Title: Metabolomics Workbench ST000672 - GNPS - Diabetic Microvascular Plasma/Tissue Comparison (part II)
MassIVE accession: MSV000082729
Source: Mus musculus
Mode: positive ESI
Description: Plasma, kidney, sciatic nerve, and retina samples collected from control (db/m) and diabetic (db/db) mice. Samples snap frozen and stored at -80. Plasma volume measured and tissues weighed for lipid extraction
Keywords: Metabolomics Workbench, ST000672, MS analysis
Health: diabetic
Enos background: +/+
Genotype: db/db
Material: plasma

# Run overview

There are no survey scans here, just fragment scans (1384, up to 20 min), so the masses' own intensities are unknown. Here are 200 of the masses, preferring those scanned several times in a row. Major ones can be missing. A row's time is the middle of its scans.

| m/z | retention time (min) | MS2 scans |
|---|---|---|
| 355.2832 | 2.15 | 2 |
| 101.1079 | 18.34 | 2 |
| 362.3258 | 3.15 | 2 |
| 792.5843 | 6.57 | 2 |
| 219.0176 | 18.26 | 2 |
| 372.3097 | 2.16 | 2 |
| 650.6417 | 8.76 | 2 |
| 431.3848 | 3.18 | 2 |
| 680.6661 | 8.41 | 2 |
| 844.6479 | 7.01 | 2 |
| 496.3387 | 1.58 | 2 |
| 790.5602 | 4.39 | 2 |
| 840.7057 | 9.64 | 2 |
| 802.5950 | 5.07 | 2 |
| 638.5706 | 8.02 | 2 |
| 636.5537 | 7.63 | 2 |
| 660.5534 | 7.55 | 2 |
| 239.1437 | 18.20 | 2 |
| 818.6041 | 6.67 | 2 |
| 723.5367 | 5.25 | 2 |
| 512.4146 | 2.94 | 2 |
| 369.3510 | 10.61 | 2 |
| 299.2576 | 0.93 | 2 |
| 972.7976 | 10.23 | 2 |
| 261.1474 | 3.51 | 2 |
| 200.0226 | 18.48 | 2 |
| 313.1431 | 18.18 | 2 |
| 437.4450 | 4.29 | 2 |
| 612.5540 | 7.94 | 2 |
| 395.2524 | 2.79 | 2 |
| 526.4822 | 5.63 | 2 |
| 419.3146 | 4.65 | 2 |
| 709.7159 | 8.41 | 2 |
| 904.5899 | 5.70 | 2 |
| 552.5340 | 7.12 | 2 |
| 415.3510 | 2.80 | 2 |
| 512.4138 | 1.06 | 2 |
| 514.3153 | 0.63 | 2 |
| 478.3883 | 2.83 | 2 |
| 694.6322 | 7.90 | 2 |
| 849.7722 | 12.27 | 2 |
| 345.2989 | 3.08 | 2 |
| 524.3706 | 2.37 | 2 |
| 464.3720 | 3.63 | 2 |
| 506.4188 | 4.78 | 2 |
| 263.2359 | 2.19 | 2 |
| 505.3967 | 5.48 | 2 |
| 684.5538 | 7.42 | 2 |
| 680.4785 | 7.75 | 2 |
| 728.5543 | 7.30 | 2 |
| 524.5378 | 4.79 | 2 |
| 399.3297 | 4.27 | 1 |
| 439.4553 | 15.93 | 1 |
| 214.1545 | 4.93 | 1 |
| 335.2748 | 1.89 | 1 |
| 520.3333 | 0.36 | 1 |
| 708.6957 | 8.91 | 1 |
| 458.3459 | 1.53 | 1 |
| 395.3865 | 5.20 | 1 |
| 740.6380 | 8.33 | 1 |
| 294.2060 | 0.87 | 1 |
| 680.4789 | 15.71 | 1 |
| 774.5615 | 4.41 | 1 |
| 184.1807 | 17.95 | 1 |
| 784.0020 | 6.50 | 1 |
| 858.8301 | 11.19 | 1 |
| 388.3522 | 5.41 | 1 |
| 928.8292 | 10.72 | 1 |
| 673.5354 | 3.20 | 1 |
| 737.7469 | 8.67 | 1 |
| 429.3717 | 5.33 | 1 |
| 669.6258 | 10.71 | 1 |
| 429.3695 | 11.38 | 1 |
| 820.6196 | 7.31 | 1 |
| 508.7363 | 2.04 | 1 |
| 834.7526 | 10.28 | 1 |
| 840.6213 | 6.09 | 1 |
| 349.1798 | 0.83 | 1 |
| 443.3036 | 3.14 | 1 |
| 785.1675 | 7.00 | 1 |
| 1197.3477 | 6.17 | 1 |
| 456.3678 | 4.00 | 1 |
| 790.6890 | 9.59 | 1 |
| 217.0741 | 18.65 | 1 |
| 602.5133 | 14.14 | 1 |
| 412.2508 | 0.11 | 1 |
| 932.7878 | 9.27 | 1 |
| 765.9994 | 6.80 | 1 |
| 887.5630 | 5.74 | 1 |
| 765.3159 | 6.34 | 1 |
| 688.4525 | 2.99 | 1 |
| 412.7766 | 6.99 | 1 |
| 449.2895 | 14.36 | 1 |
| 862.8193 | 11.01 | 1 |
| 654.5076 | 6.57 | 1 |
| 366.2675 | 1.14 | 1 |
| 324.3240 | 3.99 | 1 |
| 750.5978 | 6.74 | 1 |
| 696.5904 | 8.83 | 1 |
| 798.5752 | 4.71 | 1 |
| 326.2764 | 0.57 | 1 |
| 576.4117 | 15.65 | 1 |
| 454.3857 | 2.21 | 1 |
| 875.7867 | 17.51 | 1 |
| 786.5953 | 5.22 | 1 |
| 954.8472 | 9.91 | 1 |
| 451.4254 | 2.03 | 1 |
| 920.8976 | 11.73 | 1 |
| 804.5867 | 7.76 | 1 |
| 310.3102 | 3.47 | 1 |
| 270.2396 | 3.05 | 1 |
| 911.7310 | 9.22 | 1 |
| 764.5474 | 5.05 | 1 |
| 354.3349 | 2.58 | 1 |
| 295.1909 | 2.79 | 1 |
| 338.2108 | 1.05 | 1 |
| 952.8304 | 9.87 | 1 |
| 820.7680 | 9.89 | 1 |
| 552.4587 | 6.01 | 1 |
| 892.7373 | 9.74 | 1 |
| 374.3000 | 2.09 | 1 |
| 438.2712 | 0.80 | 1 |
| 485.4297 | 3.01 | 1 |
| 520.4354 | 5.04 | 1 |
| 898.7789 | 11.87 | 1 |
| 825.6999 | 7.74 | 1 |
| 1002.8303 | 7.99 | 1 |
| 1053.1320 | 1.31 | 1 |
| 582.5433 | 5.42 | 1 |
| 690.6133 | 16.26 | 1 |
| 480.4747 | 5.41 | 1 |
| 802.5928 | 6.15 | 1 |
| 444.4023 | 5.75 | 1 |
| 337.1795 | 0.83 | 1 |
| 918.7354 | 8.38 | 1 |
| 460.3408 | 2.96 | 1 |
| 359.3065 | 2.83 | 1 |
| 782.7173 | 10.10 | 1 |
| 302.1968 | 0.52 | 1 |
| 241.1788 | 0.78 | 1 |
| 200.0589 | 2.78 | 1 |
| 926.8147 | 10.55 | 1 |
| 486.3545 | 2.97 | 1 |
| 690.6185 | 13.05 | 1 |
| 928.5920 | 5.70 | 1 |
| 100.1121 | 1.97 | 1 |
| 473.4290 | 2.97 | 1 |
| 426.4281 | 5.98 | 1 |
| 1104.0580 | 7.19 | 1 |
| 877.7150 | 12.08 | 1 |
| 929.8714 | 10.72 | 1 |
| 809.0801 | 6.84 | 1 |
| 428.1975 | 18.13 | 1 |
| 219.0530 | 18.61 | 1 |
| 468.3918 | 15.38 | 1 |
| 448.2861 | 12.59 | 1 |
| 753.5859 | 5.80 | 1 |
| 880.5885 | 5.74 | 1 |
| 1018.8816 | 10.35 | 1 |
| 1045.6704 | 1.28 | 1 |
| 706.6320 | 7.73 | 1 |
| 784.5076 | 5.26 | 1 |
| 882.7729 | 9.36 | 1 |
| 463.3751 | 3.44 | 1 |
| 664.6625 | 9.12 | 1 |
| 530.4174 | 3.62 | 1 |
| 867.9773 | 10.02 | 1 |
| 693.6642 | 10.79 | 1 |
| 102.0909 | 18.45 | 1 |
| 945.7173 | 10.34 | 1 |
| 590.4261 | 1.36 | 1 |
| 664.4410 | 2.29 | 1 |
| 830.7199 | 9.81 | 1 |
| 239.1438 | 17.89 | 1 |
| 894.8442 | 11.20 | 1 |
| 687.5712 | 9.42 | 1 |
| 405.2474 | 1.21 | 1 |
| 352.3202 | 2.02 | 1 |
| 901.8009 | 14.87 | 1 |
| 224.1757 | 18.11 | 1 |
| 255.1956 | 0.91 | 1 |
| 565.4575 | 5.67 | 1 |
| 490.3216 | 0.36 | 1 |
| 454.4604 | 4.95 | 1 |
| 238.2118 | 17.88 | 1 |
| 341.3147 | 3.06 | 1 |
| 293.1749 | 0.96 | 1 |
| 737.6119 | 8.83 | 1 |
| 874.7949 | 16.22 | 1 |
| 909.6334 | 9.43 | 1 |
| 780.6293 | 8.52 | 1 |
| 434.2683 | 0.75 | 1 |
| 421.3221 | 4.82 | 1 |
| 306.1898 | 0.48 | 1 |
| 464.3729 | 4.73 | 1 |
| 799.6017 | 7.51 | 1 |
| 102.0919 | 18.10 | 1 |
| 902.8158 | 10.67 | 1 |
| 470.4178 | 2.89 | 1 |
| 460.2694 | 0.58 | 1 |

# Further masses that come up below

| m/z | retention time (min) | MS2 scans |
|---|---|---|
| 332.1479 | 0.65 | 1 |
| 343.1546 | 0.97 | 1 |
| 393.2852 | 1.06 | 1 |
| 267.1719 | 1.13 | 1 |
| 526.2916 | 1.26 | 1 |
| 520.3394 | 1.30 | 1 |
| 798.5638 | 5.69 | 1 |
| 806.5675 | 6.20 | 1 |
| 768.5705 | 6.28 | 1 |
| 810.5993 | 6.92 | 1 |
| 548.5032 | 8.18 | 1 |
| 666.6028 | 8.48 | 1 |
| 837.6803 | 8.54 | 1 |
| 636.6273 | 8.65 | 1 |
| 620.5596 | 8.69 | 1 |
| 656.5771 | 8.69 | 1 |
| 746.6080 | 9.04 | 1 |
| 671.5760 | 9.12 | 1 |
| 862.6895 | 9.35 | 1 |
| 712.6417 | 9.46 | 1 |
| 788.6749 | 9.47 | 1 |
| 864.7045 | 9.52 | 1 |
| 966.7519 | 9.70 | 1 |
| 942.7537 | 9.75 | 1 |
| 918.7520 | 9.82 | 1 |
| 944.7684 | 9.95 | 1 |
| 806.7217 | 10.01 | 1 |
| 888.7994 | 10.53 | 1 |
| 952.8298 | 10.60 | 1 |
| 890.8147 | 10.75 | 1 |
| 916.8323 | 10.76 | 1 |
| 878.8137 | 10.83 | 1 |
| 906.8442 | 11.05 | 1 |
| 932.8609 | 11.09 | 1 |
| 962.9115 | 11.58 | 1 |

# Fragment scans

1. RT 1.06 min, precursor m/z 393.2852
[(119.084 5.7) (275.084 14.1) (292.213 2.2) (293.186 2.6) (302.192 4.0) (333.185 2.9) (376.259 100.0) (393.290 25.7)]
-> Tentatively CC(C)(C)C(=O)Nc1cc(NC(=O)C(C)(C)C)cc(NC(=O)C(C)(C)C)c1 (C21H33N3O3, [M+NH4]+). Confidence 0.60. Class: Benzene and substituted derivatives. A better scan would help confirm this.
Structure candidates for C21H33N3O3 [M+NH4]+, most likely first:
CC(C)(C)C(=O)Nc1cc(NC(=O)C(C)(C)C)cc(NC(=O)C(C)(C)C)c1 0.60
N-[3,5-bis(2-methylbutanoylamino)phenyl]-2-methylbutanamide, CCC(C)C(=O)Nc1cc(NC(=O)C(C)CC)cc(NC(=O)C(C)CC)c1 0.04
none of these 0.36
Peak assignments:
393.290 = C21H37N4O3+ precursor
376.259 = C21H34N3O3+ loss of NH3

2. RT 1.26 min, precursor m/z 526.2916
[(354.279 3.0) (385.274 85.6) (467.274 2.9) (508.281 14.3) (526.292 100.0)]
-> [M+H]+ of LPE 22:6, C27H44NO7P (rule-based lipid annotation). The chain is known only by its carbons and double bonds.
Peak assignments:
526.292 = C27H45NO7P+ precursor
508.281 = C27H43NO6P+ loss of H2O
385.274 = C25H37O3+ loss of C2H8NO4P

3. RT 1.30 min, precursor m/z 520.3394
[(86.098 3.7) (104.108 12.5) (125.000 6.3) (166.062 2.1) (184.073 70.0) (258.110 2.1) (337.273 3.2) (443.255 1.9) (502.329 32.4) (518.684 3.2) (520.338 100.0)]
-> Level 3: LPC 18:2 | C26H50NO7P | [M+H]+. Double-bond position and branching are not determined.
Peak assignments:
520.338 = C26H51NO7P+ precursor
502.329 = C26H49NO6P+ loss of H2O
337.273 = C21H37O3+ loss of C5H14NO4P
184.073 = C5H15NO4P+
125.000 = C2H6O4P+

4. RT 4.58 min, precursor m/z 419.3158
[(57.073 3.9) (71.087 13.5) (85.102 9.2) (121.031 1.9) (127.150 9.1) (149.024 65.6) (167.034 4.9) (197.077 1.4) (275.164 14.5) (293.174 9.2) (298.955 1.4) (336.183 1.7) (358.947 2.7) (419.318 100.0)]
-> Likely Diisononyl phthalate, CC(C)CCCCCCOC(=O)c1ccccc1C(=O)OCCCCCCC(C)C or a close isomer (C26H42O4, [M+H]+). Confidence 0.76. Class: Benzene and substituted derivatives.
Peak assignments:
419.318 = C26H43O4+ precursor
293.174 = C17H25O4+ loss of C9H18
275.164 = C17H23O3+ loss of C9H20O
167.034 = C8H7O4+
149.024 = C8H5O3+
85.102 = C6H13+

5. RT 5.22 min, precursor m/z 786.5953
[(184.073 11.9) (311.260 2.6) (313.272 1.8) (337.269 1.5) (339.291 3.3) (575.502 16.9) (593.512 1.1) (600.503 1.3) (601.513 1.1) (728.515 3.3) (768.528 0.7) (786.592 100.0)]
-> [M+H]+ of PC 36:2, C44H84NO8P (rule-based lipid annotation). Only the total of carbons and double bonds is known.
Peak assignments:
593.512 = C37H69O5+ loss of C7H16NO3P
575.502 = C37H67O4+
339.291 = C21H39O3+
311.260 = C19H35O3+
184.073 = C5H15NO4P+

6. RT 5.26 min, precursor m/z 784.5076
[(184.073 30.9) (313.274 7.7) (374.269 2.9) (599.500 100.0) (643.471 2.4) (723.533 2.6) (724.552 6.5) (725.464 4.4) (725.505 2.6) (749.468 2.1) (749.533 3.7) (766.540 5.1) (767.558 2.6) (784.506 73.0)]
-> Level 3: PS 36:4 | C42H74NO10P | [M+H]+.
Peak assignments:
784.506 = C42H75NO10P+ precursor
599.500 = C39H67O4+ loss of C3H8NO6P
313.274 = C19H37O3+

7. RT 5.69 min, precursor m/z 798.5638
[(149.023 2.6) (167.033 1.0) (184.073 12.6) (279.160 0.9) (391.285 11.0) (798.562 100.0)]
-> Likely the lipid PC 36:4;O (C44H80NO9P, [M+H]+). Confidence 0.74.
Peak assignments:
798.562 = C44H81NO9P+ precursor
391.285 = C24H39O4+
279.160 = C16H23O4+
184.073 = C5H15NO4P+
167.033 = C8H7O4+
149.023 = C8H5O3+

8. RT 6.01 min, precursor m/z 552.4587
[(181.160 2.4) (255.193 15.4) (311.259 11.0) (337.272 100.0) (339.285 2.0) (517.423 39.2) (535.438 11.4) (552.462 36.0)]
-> Level 3: DG 12:1_18:2 | C33H58O5 | [M+NH4]+. Chain lengths come from the fragments; sn-positions and double-bond positions are open.
Peak assignments:
552.462 = C33H62NO5+ precursor
535.438 = C33H59O5+ loss of NH3
517.423 = C33H57O4+ loss of H2O + NH3
337.272 = C21H37O3+
311.259 = C19H35O3+

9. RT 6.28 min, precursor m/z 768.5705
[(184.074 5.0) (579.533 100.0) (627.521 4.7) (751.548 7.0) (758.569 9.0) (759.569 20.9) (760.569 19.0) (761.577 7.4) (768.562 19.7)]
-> Level 3: PG 34:0 | C40H79O10P | [M+NH4]+.
Peak assignments:
751.548 = C40H80O10P+ loss of NH3
627.521 = C37H71O7+
579.533 = C37H71O4+

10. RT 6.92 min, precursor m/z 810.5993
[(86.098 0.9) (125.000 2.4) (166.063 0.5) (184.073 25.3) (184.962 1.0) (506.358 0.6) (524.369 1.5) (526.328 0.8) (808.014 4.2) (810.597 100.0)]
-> [M+H]+ of PC 38:4, C46H84NO8P (rule-based lipid annotation).
Peak assignments:
810.597 = C46H85NO8P+ precursor
524.369 = C26H55NO7P+
184.073 = C5H15NO4P+
125.000 = C2H6O4P+

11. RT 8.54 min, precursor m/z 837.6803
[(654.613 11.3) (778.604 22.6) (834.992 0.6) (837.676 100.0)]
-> Lipid SM 42:1;O2 (C47H95N2O6P, [M+Na]+); chains and positions are not fixed. Confidence 0.94.
Peak assignments:
837.676 = C47H95N2NaO6P+ precursor
778.604 = C44H86NNaO6P+ loss of C3H9N

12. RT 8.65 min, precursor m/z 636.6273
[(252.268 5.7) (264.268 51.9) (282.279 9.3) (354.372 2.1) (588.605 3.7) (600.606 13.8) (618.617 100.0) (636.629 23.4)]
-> Level 3: Cer 18:1;O2/23:0 | C41H81NO3 | [M+H]+.
Peak assignments:
636.629 = C41H82NO3+ precursor
618.617 = C41H80NO2+ loss of H2O
600.606 = C41H78NO+ loss of 2 H2O
282.279 = C18H36NO+
264.268 = C18H34N+
252.268 = C17H34N+

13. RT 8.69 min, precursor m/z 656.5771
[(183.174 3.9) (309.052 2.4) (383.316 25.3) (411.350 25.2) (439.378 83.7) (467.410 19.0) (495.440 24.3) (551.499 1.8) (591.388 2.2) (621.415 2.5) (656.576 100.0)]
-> Level 3: TG 36:0 | C39H74O6 | [M+NH4]+. Only the total of carbons and double bonds is known.
Peak assignments:
656.576 = C39H78NO6+ precursor
495.440 = C31H59O4+ loss of C8H19NO2
467.410 = C29H55O4+ loss of C10H23NO2
439.378 = C27H51O4+
411.350 = C25H47O4+
383.316 = C23H43O4+
183.174 = C12H23O+

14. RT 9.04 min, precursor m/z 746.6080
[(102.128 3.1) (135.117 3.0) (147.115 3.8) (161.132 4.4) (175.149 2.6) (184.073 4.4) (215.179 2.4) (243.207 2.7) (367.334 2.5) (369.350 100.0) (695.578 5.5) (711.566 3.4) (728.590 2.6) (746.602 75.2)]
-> Likely the lipid CE 22:6;O2 (C49H76O4, [M+NH4]+). Confidence 0.78.
Peak assignments:
746.602 = C49H80NO4+ precursor
369.350 = C27H45+
161.132 = C12H17+

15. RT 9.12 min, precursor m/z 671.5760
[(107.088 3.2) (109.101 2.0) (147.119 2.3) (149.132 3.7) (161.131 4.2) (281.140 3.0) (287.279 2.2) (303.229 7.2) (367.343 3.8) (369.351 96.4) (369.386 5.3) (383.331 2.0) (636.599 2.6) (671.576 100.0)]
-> Likely the lipid CE 20:5 (C47H74O2, [M+H]+). Confidence 0.73.
Peak assignments:
671.576 = C47H75O2+ precursor
369.351 = C27H45+

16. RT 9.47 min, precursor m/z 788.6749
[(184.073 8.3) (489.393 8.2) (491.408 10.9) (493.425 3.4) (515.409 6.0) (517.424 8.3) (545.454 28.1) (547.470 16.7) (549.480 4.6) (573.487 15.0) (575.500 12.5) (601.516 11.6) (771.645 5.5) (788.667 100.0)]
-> Lipid: TG 46:4 (C49H86O6, [M+NH4]+).
Peak assignments:
771.645 = C49H87O6+ loss of NH3
601.516 = C39H69O4+ loss of C10H21NO2
575.500 = C37H67O4+
573.487 = C37H65O4+
547.470 = C35H63O4+
545.454 = C35H61O4+
517.424 = C33H57O4+
515.409 = C33H55O4+
493.425 = C31H57O4+
491.408 = C31H55O4+
489.393 = C31H53O4+

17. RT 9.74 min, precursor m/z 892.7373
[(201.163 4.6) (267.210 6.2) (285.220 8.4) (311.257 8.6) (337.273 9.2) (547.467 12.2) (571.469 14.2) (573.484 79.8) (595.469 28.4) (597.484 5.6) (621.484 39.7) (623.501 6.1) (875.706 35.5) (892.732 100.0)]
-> Level 3: TG 54:8 | C57H94O6 | [M+NH4]+.
Peak assignments:
892.732 = C57H98NO6+ precursor
875.706 = C57H95O6+ loss of NH3
623.501 = C41H67O4+
621.484 = C41H65O4+
597.484 = C39H65O4+
595.469 = C39H63O4+
571.469 = C37H63O4+
337.273 = C21H37O3+
311.257 = C19H35O3+
285.220 = C20H29O+
267.210 = C20H27+
201.163 = C15H21+

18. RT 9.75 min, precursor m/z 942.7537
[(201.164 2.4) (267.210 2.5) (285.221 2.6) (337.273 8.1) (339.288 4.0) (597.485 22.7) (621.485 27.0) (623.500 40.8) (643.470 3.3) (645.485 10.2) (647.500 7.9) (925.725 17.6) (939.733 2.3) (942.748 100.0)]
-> [M+NH4]+ of TG 58:11, C61H96O6 (rule-based lipid annotation). Sum composition; the individual chains are not resolved.
Peak assignments:
942.748 = C61H100NO6+ precursor
925.725 = C61H97O6+ loss of NH3
647.500 = C43H67O4+
645.485 = C43H65O4+
643.470 = C43H63O4+
623.500 = C41H67O4+
621.485 = C41H65O4+
597.485 = C39H65O4+
339.288 = C21H39O3+
337.273 = C21H37O3+
285.221 = C20H29O+
267.210 = C20H27+
201.164 = C15H21+

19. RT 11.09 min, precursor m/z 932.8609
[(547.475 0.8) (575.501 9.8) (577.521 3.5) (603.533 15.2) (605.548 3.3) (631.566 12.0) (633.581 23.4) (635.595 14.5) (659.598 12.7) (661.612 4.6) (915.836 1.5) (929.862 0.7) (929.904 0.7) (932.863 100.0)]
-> [M+NH4]+ of TG 56:2, C59H110O6 (rule-based lipid annotation). Sum composition; the individual chains are not resolved.
Peak assignments:
932.863 = C59H114NO6+ precursor
915.836 = C59H111O6+ loss of NH3
661.612 = C43H81O4+
659.598 = C43H79O4+
635.595 = C41H79O4+
633.581 = C41H77O4+
631.566 = C41H75O4+
605.548 = C39H73O4+
603.533 = C39H71O4+
577.521 = C37H69O4+
575.501 = C37H67O4+

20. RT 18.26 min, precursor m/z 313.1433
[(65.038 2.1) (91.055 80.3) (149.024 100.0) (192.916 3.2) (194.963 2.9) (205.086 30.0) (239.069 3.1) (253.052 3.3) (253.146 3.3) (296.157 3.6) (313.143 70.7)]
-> Likely Benzyl butyl phthalate, CCCCOC(=O)c1ccccc1C(=O)OCc1ccccc1 or a close isomer (C19H20O4, [M+H]+). Confidence 0.80. Class: Benzene and substituted derivatives.
Structure candidates for C19H20O4 [M+H]+, most likely first:
Benzyl butyl phthalate, CCCCOC(=O)c1ccccc1C(=O)OCc1ccccc1 0.44
none of these 0.56
Peak assignments:
313.143 = C19H21O4+ precursor
205.086 = C12H13O3+ loss of C7H8O
149.024 = C8H5O3+ loss of C11H16O
91.055 = C7H7+

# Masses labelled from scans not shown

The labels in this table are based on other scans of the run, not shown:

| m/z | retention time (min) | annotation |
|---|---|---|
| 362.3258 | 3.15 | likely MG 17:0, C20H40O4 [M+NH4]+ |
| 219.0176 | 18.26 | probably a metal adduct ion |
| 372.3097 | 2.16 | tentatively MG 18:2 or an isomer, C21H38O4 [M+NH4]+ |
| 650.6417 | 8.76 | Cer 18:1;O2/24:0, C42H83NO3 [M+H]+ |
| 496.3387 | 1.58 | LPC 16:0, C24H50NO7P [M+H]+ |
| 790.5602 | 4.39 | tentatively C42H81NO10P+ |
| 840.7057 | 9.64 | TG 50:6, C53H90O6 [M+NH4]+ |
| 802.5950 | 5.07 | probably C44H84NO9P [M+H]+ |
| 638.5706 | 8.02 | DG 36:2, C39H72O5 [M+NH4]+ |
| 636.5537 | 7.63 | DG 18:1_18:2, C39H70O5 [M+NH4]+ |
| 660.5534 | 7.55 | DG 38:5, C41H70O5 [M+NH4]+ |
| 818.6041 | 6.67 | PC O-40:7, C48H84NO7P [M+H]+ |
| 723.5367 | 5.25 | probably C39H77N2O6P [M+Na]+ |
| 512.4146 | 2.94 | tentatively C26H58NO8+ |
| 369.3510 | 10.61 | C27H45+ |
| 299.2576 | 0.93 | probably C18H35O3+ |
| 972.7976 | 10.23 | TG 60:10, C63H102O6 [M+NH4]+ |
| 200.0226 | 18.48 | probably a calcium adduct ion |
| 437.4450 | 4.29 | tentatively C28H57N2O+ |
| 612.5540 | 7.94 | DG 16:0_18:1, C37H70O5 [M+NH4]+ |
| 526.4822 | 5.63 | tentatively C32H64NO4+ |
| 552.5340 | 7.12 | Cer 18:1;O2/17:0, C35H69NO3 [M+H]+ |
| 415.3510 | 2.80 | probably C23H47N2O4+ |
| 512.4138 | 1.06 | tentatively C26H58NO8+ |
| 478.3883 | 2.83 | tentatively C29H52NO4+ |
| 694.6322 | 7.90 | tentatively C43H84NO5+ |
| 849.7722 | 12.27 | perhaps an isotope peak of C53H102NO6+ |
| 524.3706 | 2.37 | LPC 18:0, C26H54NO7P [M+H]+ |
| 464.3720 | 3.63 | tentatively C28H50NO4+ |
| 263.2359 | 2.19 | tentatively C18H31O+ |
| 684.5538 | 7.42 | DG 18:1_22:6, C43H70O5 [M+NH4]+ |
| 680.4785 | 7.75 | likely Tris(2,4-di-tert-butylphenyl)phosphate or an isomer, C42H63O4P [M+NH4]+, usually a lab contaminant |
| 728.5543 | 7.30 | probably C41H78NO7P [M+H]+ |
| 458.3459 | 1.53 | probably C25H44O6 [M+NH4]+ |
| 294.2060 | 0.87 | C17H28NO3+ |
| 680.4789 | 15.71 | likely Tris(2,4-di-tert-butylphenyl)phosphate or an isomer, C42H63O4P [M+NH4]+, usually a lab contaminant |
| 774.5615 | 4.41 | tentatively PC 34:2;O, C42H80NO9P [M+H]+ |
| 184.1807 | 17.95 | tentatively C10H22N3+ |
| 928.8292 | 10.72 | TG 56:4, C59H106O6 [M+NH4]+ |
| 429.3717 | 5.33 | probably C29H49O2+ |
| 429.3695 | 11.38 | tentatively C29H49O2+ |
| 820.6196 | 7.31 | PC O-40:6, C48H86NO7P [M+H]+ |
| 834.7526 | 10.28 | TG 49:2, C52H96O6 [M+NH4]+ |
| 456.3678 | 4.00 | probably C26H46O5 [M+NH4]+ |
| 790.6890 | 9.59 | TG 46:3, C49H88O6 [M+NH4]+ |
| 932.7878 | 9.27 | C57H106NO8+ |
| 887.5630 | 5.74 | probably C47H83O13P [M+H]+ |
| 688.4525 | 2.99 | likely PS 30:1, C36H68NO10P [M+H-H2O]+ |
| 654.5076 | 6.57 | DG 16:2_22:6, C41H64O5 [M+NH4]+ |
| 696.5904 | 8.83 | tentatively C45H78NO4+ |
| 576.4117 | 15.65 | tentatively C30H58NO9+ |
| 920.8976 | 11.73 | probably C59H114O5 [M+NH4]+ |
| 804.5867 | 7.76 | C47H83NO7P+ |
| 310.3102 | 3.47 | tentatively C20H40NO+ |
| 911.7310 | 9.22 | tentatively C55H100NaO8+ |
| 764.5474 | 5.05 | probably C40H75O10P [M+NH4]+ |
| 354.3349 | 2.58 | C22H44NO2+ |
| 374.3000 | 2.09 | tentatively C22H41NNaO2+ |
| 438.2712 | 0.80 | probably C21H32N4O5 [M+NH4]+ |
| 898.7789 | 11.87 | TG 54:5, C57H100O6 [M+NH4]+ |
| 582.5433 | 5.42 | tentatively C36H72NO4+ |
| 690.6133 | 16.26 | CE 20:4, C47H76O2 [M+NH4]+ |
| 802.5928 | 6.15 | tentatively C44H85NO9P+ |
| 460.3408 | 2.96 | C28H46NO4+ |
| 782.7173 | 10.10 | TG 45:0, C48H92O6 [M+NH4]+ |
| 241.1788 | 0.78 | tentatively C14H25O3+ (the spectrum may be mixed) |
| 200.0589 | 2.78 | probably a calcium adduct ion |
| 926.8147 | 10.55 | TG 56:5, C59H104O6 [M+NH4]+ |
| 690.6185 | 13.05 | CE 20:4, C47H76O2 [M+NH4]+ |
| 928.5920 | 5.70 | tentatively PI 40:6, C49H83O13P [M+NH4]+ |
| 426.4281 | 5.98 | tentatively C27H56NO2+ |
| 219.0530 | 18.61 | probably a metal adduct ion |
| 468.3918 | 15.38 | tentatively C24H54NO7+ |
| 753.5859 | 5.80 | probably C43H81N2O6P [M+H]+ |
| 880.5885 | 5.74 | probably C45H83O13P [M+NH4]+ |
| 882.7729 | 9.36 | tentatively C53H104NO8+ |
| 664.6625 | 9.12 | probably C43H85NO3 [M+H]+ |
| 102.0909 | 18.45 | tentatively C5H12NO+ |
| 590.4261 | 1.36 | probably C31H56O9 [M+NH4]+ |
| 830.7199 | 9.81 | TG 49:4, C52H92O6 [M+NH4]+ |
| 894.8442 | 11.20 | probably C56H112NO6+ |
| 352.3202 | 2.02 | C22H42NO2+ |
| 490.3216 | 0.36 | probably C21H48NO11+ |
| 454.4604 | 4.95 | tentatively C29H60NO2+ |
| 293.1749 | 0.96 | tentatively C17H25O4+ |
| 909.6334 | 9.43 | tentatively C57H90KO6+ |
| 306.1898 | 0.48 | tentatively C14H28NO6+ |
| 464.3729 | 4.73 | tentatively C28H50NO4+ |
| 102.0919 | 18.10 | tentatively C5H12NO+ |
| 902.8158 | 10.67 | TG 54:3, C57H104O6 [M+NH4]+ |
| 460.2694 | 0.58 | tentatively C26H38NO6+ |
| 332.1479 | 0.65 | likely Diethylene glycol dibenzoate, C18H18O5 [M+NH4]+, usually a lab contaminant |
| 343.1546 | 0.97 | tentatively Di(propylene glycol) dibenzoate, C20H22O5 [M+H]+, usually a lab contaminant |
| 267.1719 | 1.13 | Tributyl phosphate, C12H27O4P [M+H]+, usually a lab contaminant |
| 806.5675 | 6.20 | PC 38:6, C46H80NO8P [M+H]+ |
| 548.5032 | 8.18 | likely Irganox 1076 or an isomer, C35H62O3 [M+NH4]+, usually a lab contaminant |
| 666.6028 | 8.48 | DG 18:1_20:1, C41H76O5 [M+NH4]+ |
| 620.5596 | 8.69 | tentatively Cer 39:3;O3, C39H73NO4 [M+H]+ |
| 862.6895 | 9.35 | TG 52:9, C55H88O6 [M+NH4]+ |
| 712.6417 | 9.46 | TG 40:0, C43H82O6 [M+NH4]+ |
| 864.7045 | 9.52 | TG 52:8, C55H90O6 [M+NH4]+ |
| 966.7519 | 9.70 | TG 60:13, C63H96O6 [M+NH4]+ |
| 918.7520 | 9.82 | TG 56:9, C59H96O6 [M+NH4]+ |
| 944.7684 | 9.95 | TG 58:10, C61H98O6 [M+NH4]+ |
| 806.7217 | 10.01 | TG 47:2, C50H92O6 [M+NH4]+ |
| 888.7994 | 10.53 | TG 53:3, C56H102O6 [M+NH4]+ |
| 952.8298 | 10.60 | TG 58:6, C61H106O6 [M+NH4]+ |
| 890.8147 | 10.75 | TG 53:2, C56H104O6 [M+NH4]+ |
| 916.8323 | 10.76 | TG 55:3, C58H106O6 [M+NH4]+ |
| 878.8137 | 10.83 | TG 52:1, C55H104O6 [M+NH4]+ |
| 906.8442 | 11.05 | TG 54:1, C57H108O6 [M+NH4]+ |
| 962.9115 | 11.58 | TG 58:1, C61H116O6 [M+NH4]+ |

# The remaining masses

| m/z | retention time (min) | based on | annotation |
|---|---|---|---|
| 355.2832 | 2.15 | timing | probably [M+H]+ of the molecule that gives 372.3097 (tentatively MG 18:2 or an isomer) |
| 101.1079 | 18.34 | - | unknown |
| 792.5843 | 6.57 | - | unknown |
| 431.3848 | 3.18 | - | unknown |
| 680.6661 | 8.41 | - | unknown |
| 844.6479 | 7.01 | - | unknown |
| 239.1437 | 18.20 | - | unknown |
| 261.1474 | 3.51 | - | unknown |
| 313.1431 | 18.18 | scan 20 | likely Benzyl butyl phthalate or an isomer, C19H20O4 [M+H]+, usually a lab contaminant |
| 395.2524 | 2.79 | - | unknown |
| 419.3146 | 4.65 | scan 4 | likely Diisononyl phthalate or an isomer, C26H42O4 [M+H]+, usually a lab contaminant |
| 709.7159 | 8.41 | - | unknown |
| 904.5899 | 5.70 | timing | probably [M+NH4]+ of the molecule that gives 887.5630 (C47H83O13P) |
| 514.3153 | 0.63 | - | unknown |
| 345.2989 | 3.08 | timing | probably [M+H]+ of the molecule that gives 362.3258 (likely MG 17:0) |
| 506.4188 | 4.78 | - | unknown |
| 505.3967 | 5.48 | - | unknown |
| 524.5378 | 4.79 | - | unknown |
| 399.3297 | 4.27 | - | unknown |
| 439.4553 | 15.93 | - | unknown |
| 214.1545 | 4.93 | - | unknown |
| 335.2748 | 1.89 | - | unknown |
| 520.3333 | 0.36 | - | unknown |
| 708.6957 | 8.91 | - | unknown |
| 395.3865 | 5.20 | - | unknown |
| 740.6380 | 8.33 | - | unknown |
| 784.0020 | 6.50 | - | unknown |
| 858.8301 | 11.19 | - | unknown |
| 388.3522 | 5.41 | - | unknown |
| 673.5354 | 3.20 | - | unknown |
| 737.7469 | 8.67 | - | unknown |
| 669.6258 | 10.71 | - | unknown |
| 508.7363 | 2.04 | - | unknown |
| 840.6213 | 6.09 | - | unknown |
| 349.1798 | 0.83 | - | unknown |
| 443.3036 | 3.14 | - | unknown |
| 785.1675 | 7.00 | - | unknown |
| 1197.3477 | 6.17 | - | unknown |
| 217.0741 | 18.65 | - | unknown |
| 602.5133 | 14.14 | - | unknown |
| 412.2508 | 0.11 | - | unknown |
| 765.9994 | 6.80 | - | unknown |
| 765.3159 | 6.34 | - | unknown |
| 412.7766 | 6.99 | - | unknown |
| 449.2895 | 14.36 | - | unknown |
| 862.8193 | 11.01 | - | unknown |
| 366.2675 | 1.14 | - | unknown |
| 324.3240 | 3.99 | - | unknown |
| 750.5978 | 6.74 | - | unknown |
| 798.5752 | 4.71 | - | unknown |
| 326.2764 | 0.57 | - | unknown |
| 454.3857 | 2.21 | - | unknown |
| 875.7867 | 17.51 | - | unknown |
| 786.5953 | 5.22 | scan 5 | PC 36:2, C44H84NO8P [M+H]+ |
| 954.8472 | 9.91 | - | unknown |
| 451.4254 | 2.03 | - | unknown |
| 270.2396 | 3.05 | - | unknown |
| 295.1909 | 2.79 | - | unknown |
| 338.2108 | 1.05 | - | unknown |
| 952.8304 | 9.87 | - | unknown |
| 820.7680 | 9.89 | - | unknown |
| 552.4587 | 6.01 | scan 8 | DG 12:1_18:2, C33H58O5 [M+NH4]+ |
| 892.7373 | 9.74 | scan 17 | TG 54:8, C57H94O6 [M+NH4]+ |
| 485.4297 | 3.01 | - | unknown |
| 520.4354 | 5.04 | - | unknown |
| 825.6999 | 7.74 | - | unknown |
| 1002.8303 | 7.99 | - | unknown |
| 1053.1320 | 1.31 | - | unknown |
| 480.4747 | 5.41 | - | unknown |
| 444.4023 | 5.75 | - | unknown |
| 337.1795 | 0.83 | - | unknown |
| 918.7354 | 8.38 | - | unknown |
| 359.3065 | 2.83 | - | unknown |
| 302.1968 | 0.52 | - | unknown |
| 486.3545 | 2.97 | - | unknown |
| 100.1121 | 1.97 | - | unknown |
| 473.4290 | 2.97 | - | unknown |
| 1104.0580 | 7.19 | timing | probably [2M+H]+ of the molecule that gives 552.5340 (Cer 18:1;O2/17:0) |
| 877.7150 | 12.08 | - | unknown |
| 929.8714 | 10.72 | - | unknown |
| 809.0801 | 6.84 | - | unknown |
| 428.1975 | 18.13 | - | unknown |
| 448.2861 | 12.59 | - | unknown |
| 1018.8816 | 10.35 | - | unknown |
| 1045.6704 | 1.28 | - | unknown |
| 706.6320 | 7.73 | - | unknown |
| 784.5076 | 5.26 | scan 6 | PS 36:4, C42H74NO10P [M+H]+ |
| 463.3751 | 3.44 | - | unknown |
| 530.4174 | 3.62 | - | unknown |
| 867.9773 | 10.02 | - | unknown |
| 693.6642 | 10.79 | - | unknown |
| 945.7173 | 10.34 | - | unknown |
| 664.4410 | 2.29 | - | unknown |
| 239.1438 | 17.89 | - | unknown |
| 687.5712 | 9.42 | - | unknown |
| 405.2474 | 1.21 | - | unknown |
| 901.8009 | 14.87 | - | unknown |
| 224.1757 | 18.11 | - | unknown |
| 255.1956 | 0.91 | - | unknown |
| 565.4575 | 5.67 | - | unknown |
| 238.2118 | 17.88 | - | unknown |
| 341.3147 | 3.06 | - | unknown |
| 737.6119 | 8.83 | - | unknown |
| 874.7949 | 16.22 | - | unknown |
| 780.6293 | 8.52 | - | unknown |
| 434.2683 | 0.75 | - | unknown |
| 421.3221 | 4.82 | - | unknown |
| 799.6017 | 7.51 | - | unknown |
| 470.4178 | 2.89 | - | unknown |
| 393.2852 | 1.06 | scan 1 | tentatively CC(C)(C)C(=O)Nc1cc(NC(=O)C(C)(C)C)cc(NC(=O)C(C)(C)C)c1, C21H33N3O3 [M+NH4]+, usually a lab contaminant |
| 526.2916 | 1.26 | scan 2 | LPE 22:6, C27H44NO7P [M+H]+ |
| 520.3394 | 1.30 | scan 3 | LPC 18:2, C26H50NO7P [M+H]+ |
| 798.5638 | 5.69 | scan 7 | likely PC 36:4;O, C44H80NO9P [M+H]+ |
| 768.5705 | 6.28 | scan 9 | PG 34:0 or its isomer BMP, C40H79O10P [M+NH4]+ |
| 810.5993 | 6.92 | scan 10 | PC 38:4, C46H84NO8P [M+H]+ |
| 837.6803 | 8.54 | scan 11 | SM 42:1;O2, C47H95N2O6P [M+Na]+ |
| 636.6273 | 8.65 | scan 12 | Cer 18:1;O2/23:0, C41H81NO3 [M+H]+ |
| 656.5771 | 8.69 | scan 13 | TG 36:0, C39H74O6 [M+NH4]+ |
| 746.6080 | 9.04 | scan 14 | likely CE 22:6;O2, C49H76O4 [M+NH4]+ |
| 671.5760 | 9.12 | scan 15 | likely CE 20:5, C47H74O2 [M+H]+ |
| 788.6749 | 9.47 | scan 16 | TG 46:4, C49H86O6 [M+NH4]+ |
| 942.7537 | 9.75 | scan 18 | TG 58:11, C61H96O6 [M+NH4]+ |
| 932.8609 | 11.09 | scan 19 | TG 56:2, C59H110O6 [M+NH4]+ |

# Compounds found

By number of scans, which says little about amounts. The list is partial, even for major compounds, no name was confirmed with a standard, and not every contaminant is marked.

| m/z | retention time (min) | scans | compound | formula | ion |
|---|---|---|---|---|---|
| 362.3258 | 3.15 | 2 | likely MG 17:0 | C20H40O4 | [M+NH4]+ |
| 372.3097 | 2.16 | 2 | tentatively MG 18:2 or an isomer | C21H38O4 | [M+NH4]+ |
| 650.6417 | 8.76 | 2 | Cer 18:1;O2/24:0 | C42H83NO3 | [M+H]+ |
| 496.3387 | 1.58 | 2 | LPC 16:0 | C24H50NO7P | [M+H]+ |
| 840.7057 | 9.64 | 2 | TG 50:6 | C53H90O6 | [M+NH4]+ |
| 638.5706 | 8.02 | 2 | DG 36:2 | C39H72O5 | [M+NH4]+ |
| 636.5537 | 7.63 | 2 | DG 18:1_18:2 | C39H70O5 | [M+NH4]+ |
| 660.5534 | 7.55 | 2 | DG 38:5 | C41H70O5 | [M+NH4]+ |
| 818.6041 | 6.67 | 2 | PC O-40:7 | C48H84NO7P | [M+H]+ |
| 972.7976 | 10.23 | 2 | TG 60:10 | C63H102O6 | [M+NH4]+ |
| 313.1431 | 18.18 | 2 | likely Benzyl butyl phthalate or an isomer, usually a lab contaminant | C19H20O4 | [M+H]+ |
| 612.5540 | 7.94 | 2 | DG 16:0_18:1 | C37H70O5 | [M+NH4]+ |
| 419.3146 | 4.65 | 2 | likely Diisononyl phthalate or an isomer, usually a lab contaminant | C26H42O4 | [M+H]+ |
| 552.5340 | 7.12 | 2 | Cer 18:1;O2/17:0 | C35H69NO3 | [M+H]+ |
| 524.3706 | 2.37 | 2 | LPC 18:0 | C26H54NO7P | [M+H]+ |
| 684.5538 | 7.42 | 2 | DG 18:1_22:6 | C43H70O5 | [M+NH4]+ |
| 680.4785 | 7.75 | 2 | likely Tris(2,4-di-tert-butylphenyl)phosphate or an isomer, usually a lab contaminant | C42H63O4P | [M+NH4]+ |
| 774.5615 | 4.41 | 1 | tentatively PC 34:2;O | C42H80NO9P | [M+H]+ |
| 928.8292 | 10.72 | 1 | TG 56:4 | C59H106O6 | [M+NH4]+ |
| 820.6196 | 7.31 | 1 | PC O-40:6 | C48H86NO7P | [M+H]+ |
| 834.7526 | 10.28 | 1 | TG 49:2 | C52H96O6 | [M+NH4]+ |
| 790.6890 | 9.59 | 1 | TG 46:3 | C49H88O6 | [M+NH4]+ |
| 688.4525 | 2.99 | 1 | likely PS 30:1 | C36H68NO10P | [M+H-H2O]+ |
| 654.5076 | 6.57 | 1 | DG 16:2_22:6 | C41H64O5 | [M+NH4]+ |
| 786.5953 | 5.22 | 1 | PC 36:2 | C44H84NO8P | [M+H]+ |
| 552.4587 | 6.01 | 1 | DG 12:1_18:2 | C33H58O5 | [M+NH4]+ |
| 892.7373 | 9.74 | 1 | TG 54:8 | C57H94O6 | [M+NH4]+ |
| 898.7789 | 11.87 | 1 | TG 54:5 | C57H100O6 | [M+NH4]+ |
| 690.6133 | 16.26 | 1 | CE 20:4 | C47H76O2 | [M+NH4]+ |
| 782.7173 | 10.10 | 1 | TG 45:0 | C48H92O6 | [M+NH4]+ |
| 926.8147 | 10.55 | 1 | TG 56:5 | C59H104O6 | [M+NH4]+ |
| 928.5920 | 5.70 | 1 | tentatively PI 40:6 | C49H83O13P | [M+NH4]+ |
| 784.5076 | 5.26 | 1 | PS 36:4 | C42H74NO10P | [M+H]+ |
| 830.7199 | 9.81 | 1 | TG 49:4 | C52H92O6 | [M+NH4]+ |
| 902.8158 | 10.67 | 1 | TG 54:3 | C57H104O6 | [M+NH4]+ |
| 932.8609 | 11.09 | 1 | TG 56:2 | C59H110O6 | [M+NH4]+ |
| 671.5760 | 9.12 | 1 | likely CE 20:5 | C47H74O2 | [M+H]+ |
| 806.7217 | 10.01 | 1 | TG 47:2 | C50H92O6 | [M+NH4]+ |
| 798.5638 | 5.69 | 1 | likely PC 36:4;O | C44H80NO9P | [M+H]+ |
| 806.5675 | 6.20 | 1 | PC 38:6 | C46H80NO8P | [M+H]+ |
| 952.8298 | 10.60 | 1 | TG 58:6 | C61H106O6 | [M+NH4]+ |
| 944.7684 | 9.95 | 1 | TG 58:10 | C61H98O6 | [M+NH4]+ |
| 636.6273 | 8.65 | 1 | Cer 18:1;O2/23:0 | C41H81NO3 | [M+H]+ |
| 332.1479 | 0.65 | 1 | likely Diethylene glycol dibenzoate, usually a lab contaminant | C18H18O5 | [M+NH4]+ |
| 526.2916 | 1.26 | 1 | LPE 22:6 | C27H44NO7P | [M+H]+ |
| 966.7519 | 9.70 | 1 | TG 60:13 | C63H96O6 | [M+NH4]+ |
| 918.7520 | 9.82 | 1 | TG 56:9 | C59H96O6 | [M+NH4]+ |
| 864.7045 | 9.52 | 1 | TG 52:8 | C55H90O6 | [M+NH4]+ |
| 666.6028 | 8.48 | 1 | DG 18:1_20:1 | C41H76O5 | [M+NH4]+ |
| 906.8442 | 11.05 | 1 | TG 54:1 | C57H108O6 | [M+NH4]+ |
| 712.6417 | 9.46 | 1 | TG 40:0 | C43H82O6 | [M+NH4]+ |
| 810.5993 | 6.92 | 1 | PC 38:4 | C46H84NO8P | [M+H]+ |
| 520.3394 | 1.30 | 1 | LPC 18:2 | C26H50NO7P | [M+H]+ |
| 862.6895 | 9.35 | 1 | TG 52:9 | C55H88O6 | [M+NH4]+ |
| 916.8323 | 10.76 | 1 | TG 55:3 | C58H106O6 | [M+NH4]+ |
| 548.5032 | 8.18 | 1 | likely Irganox 1076 or an isomer, usually a lab contaminant | C35H62O3 | [M+NH4]+ |
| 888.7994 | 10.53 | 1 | TG 53:3 | C56H102O6 | [M+NH4]+ |
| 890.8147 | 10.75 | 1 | TG 53:2 | C56H104O6 | [M+NH4]+ |
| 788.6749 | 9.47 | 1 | TG 46:4 | C49H86O6 | [M+NH4]+ |
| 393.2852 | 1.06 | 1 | tentatively CC(C)(C)C(=O)Nc1cc(NC(=O)C(C)(C)C)cc(NC(=O)C(C)(C)C)c1, usually a lab contaminant | C21H33N3O3 | [M+NH4]+ |
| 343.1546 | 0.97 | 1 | tentatively Di(propylene glycol) dibenzoate, usually a lab contaminant | C20H22O5 | [M+H]+ |
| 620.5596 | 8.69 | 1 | tentatively Cer 39:3;O3 | C39H73NO4 | [M+H]+ |
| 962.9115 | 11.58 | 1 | TG 58:1 | C61H116O6 | [M+NH4]+ |
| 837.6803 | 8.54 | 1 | SM 42:1;O2 | C47H95N2O6P | [M+Na]+ |
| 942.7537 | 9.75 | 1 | TG 58:11 | C61H96O6 | [M+NH4]+ |
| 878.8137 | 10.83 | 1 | TG 52:1 | C55H104O6 | [M+NH4]+ |
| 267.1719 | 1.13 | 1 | Tributyl phosphate, usually a lab contaminant | C12H27O4P | [M+H]+ |
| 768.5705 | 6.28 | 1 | PG 34:0 or its isomer BMP | C40H79O10P | [M+NH4]+ |
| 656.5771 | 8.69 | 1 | TG 36:0 | C39H74O6 | [M+NH4]+ |
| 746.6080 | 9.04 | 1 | likely CE 22:6;O2 | C49H76O4 | [M+NH4]+ |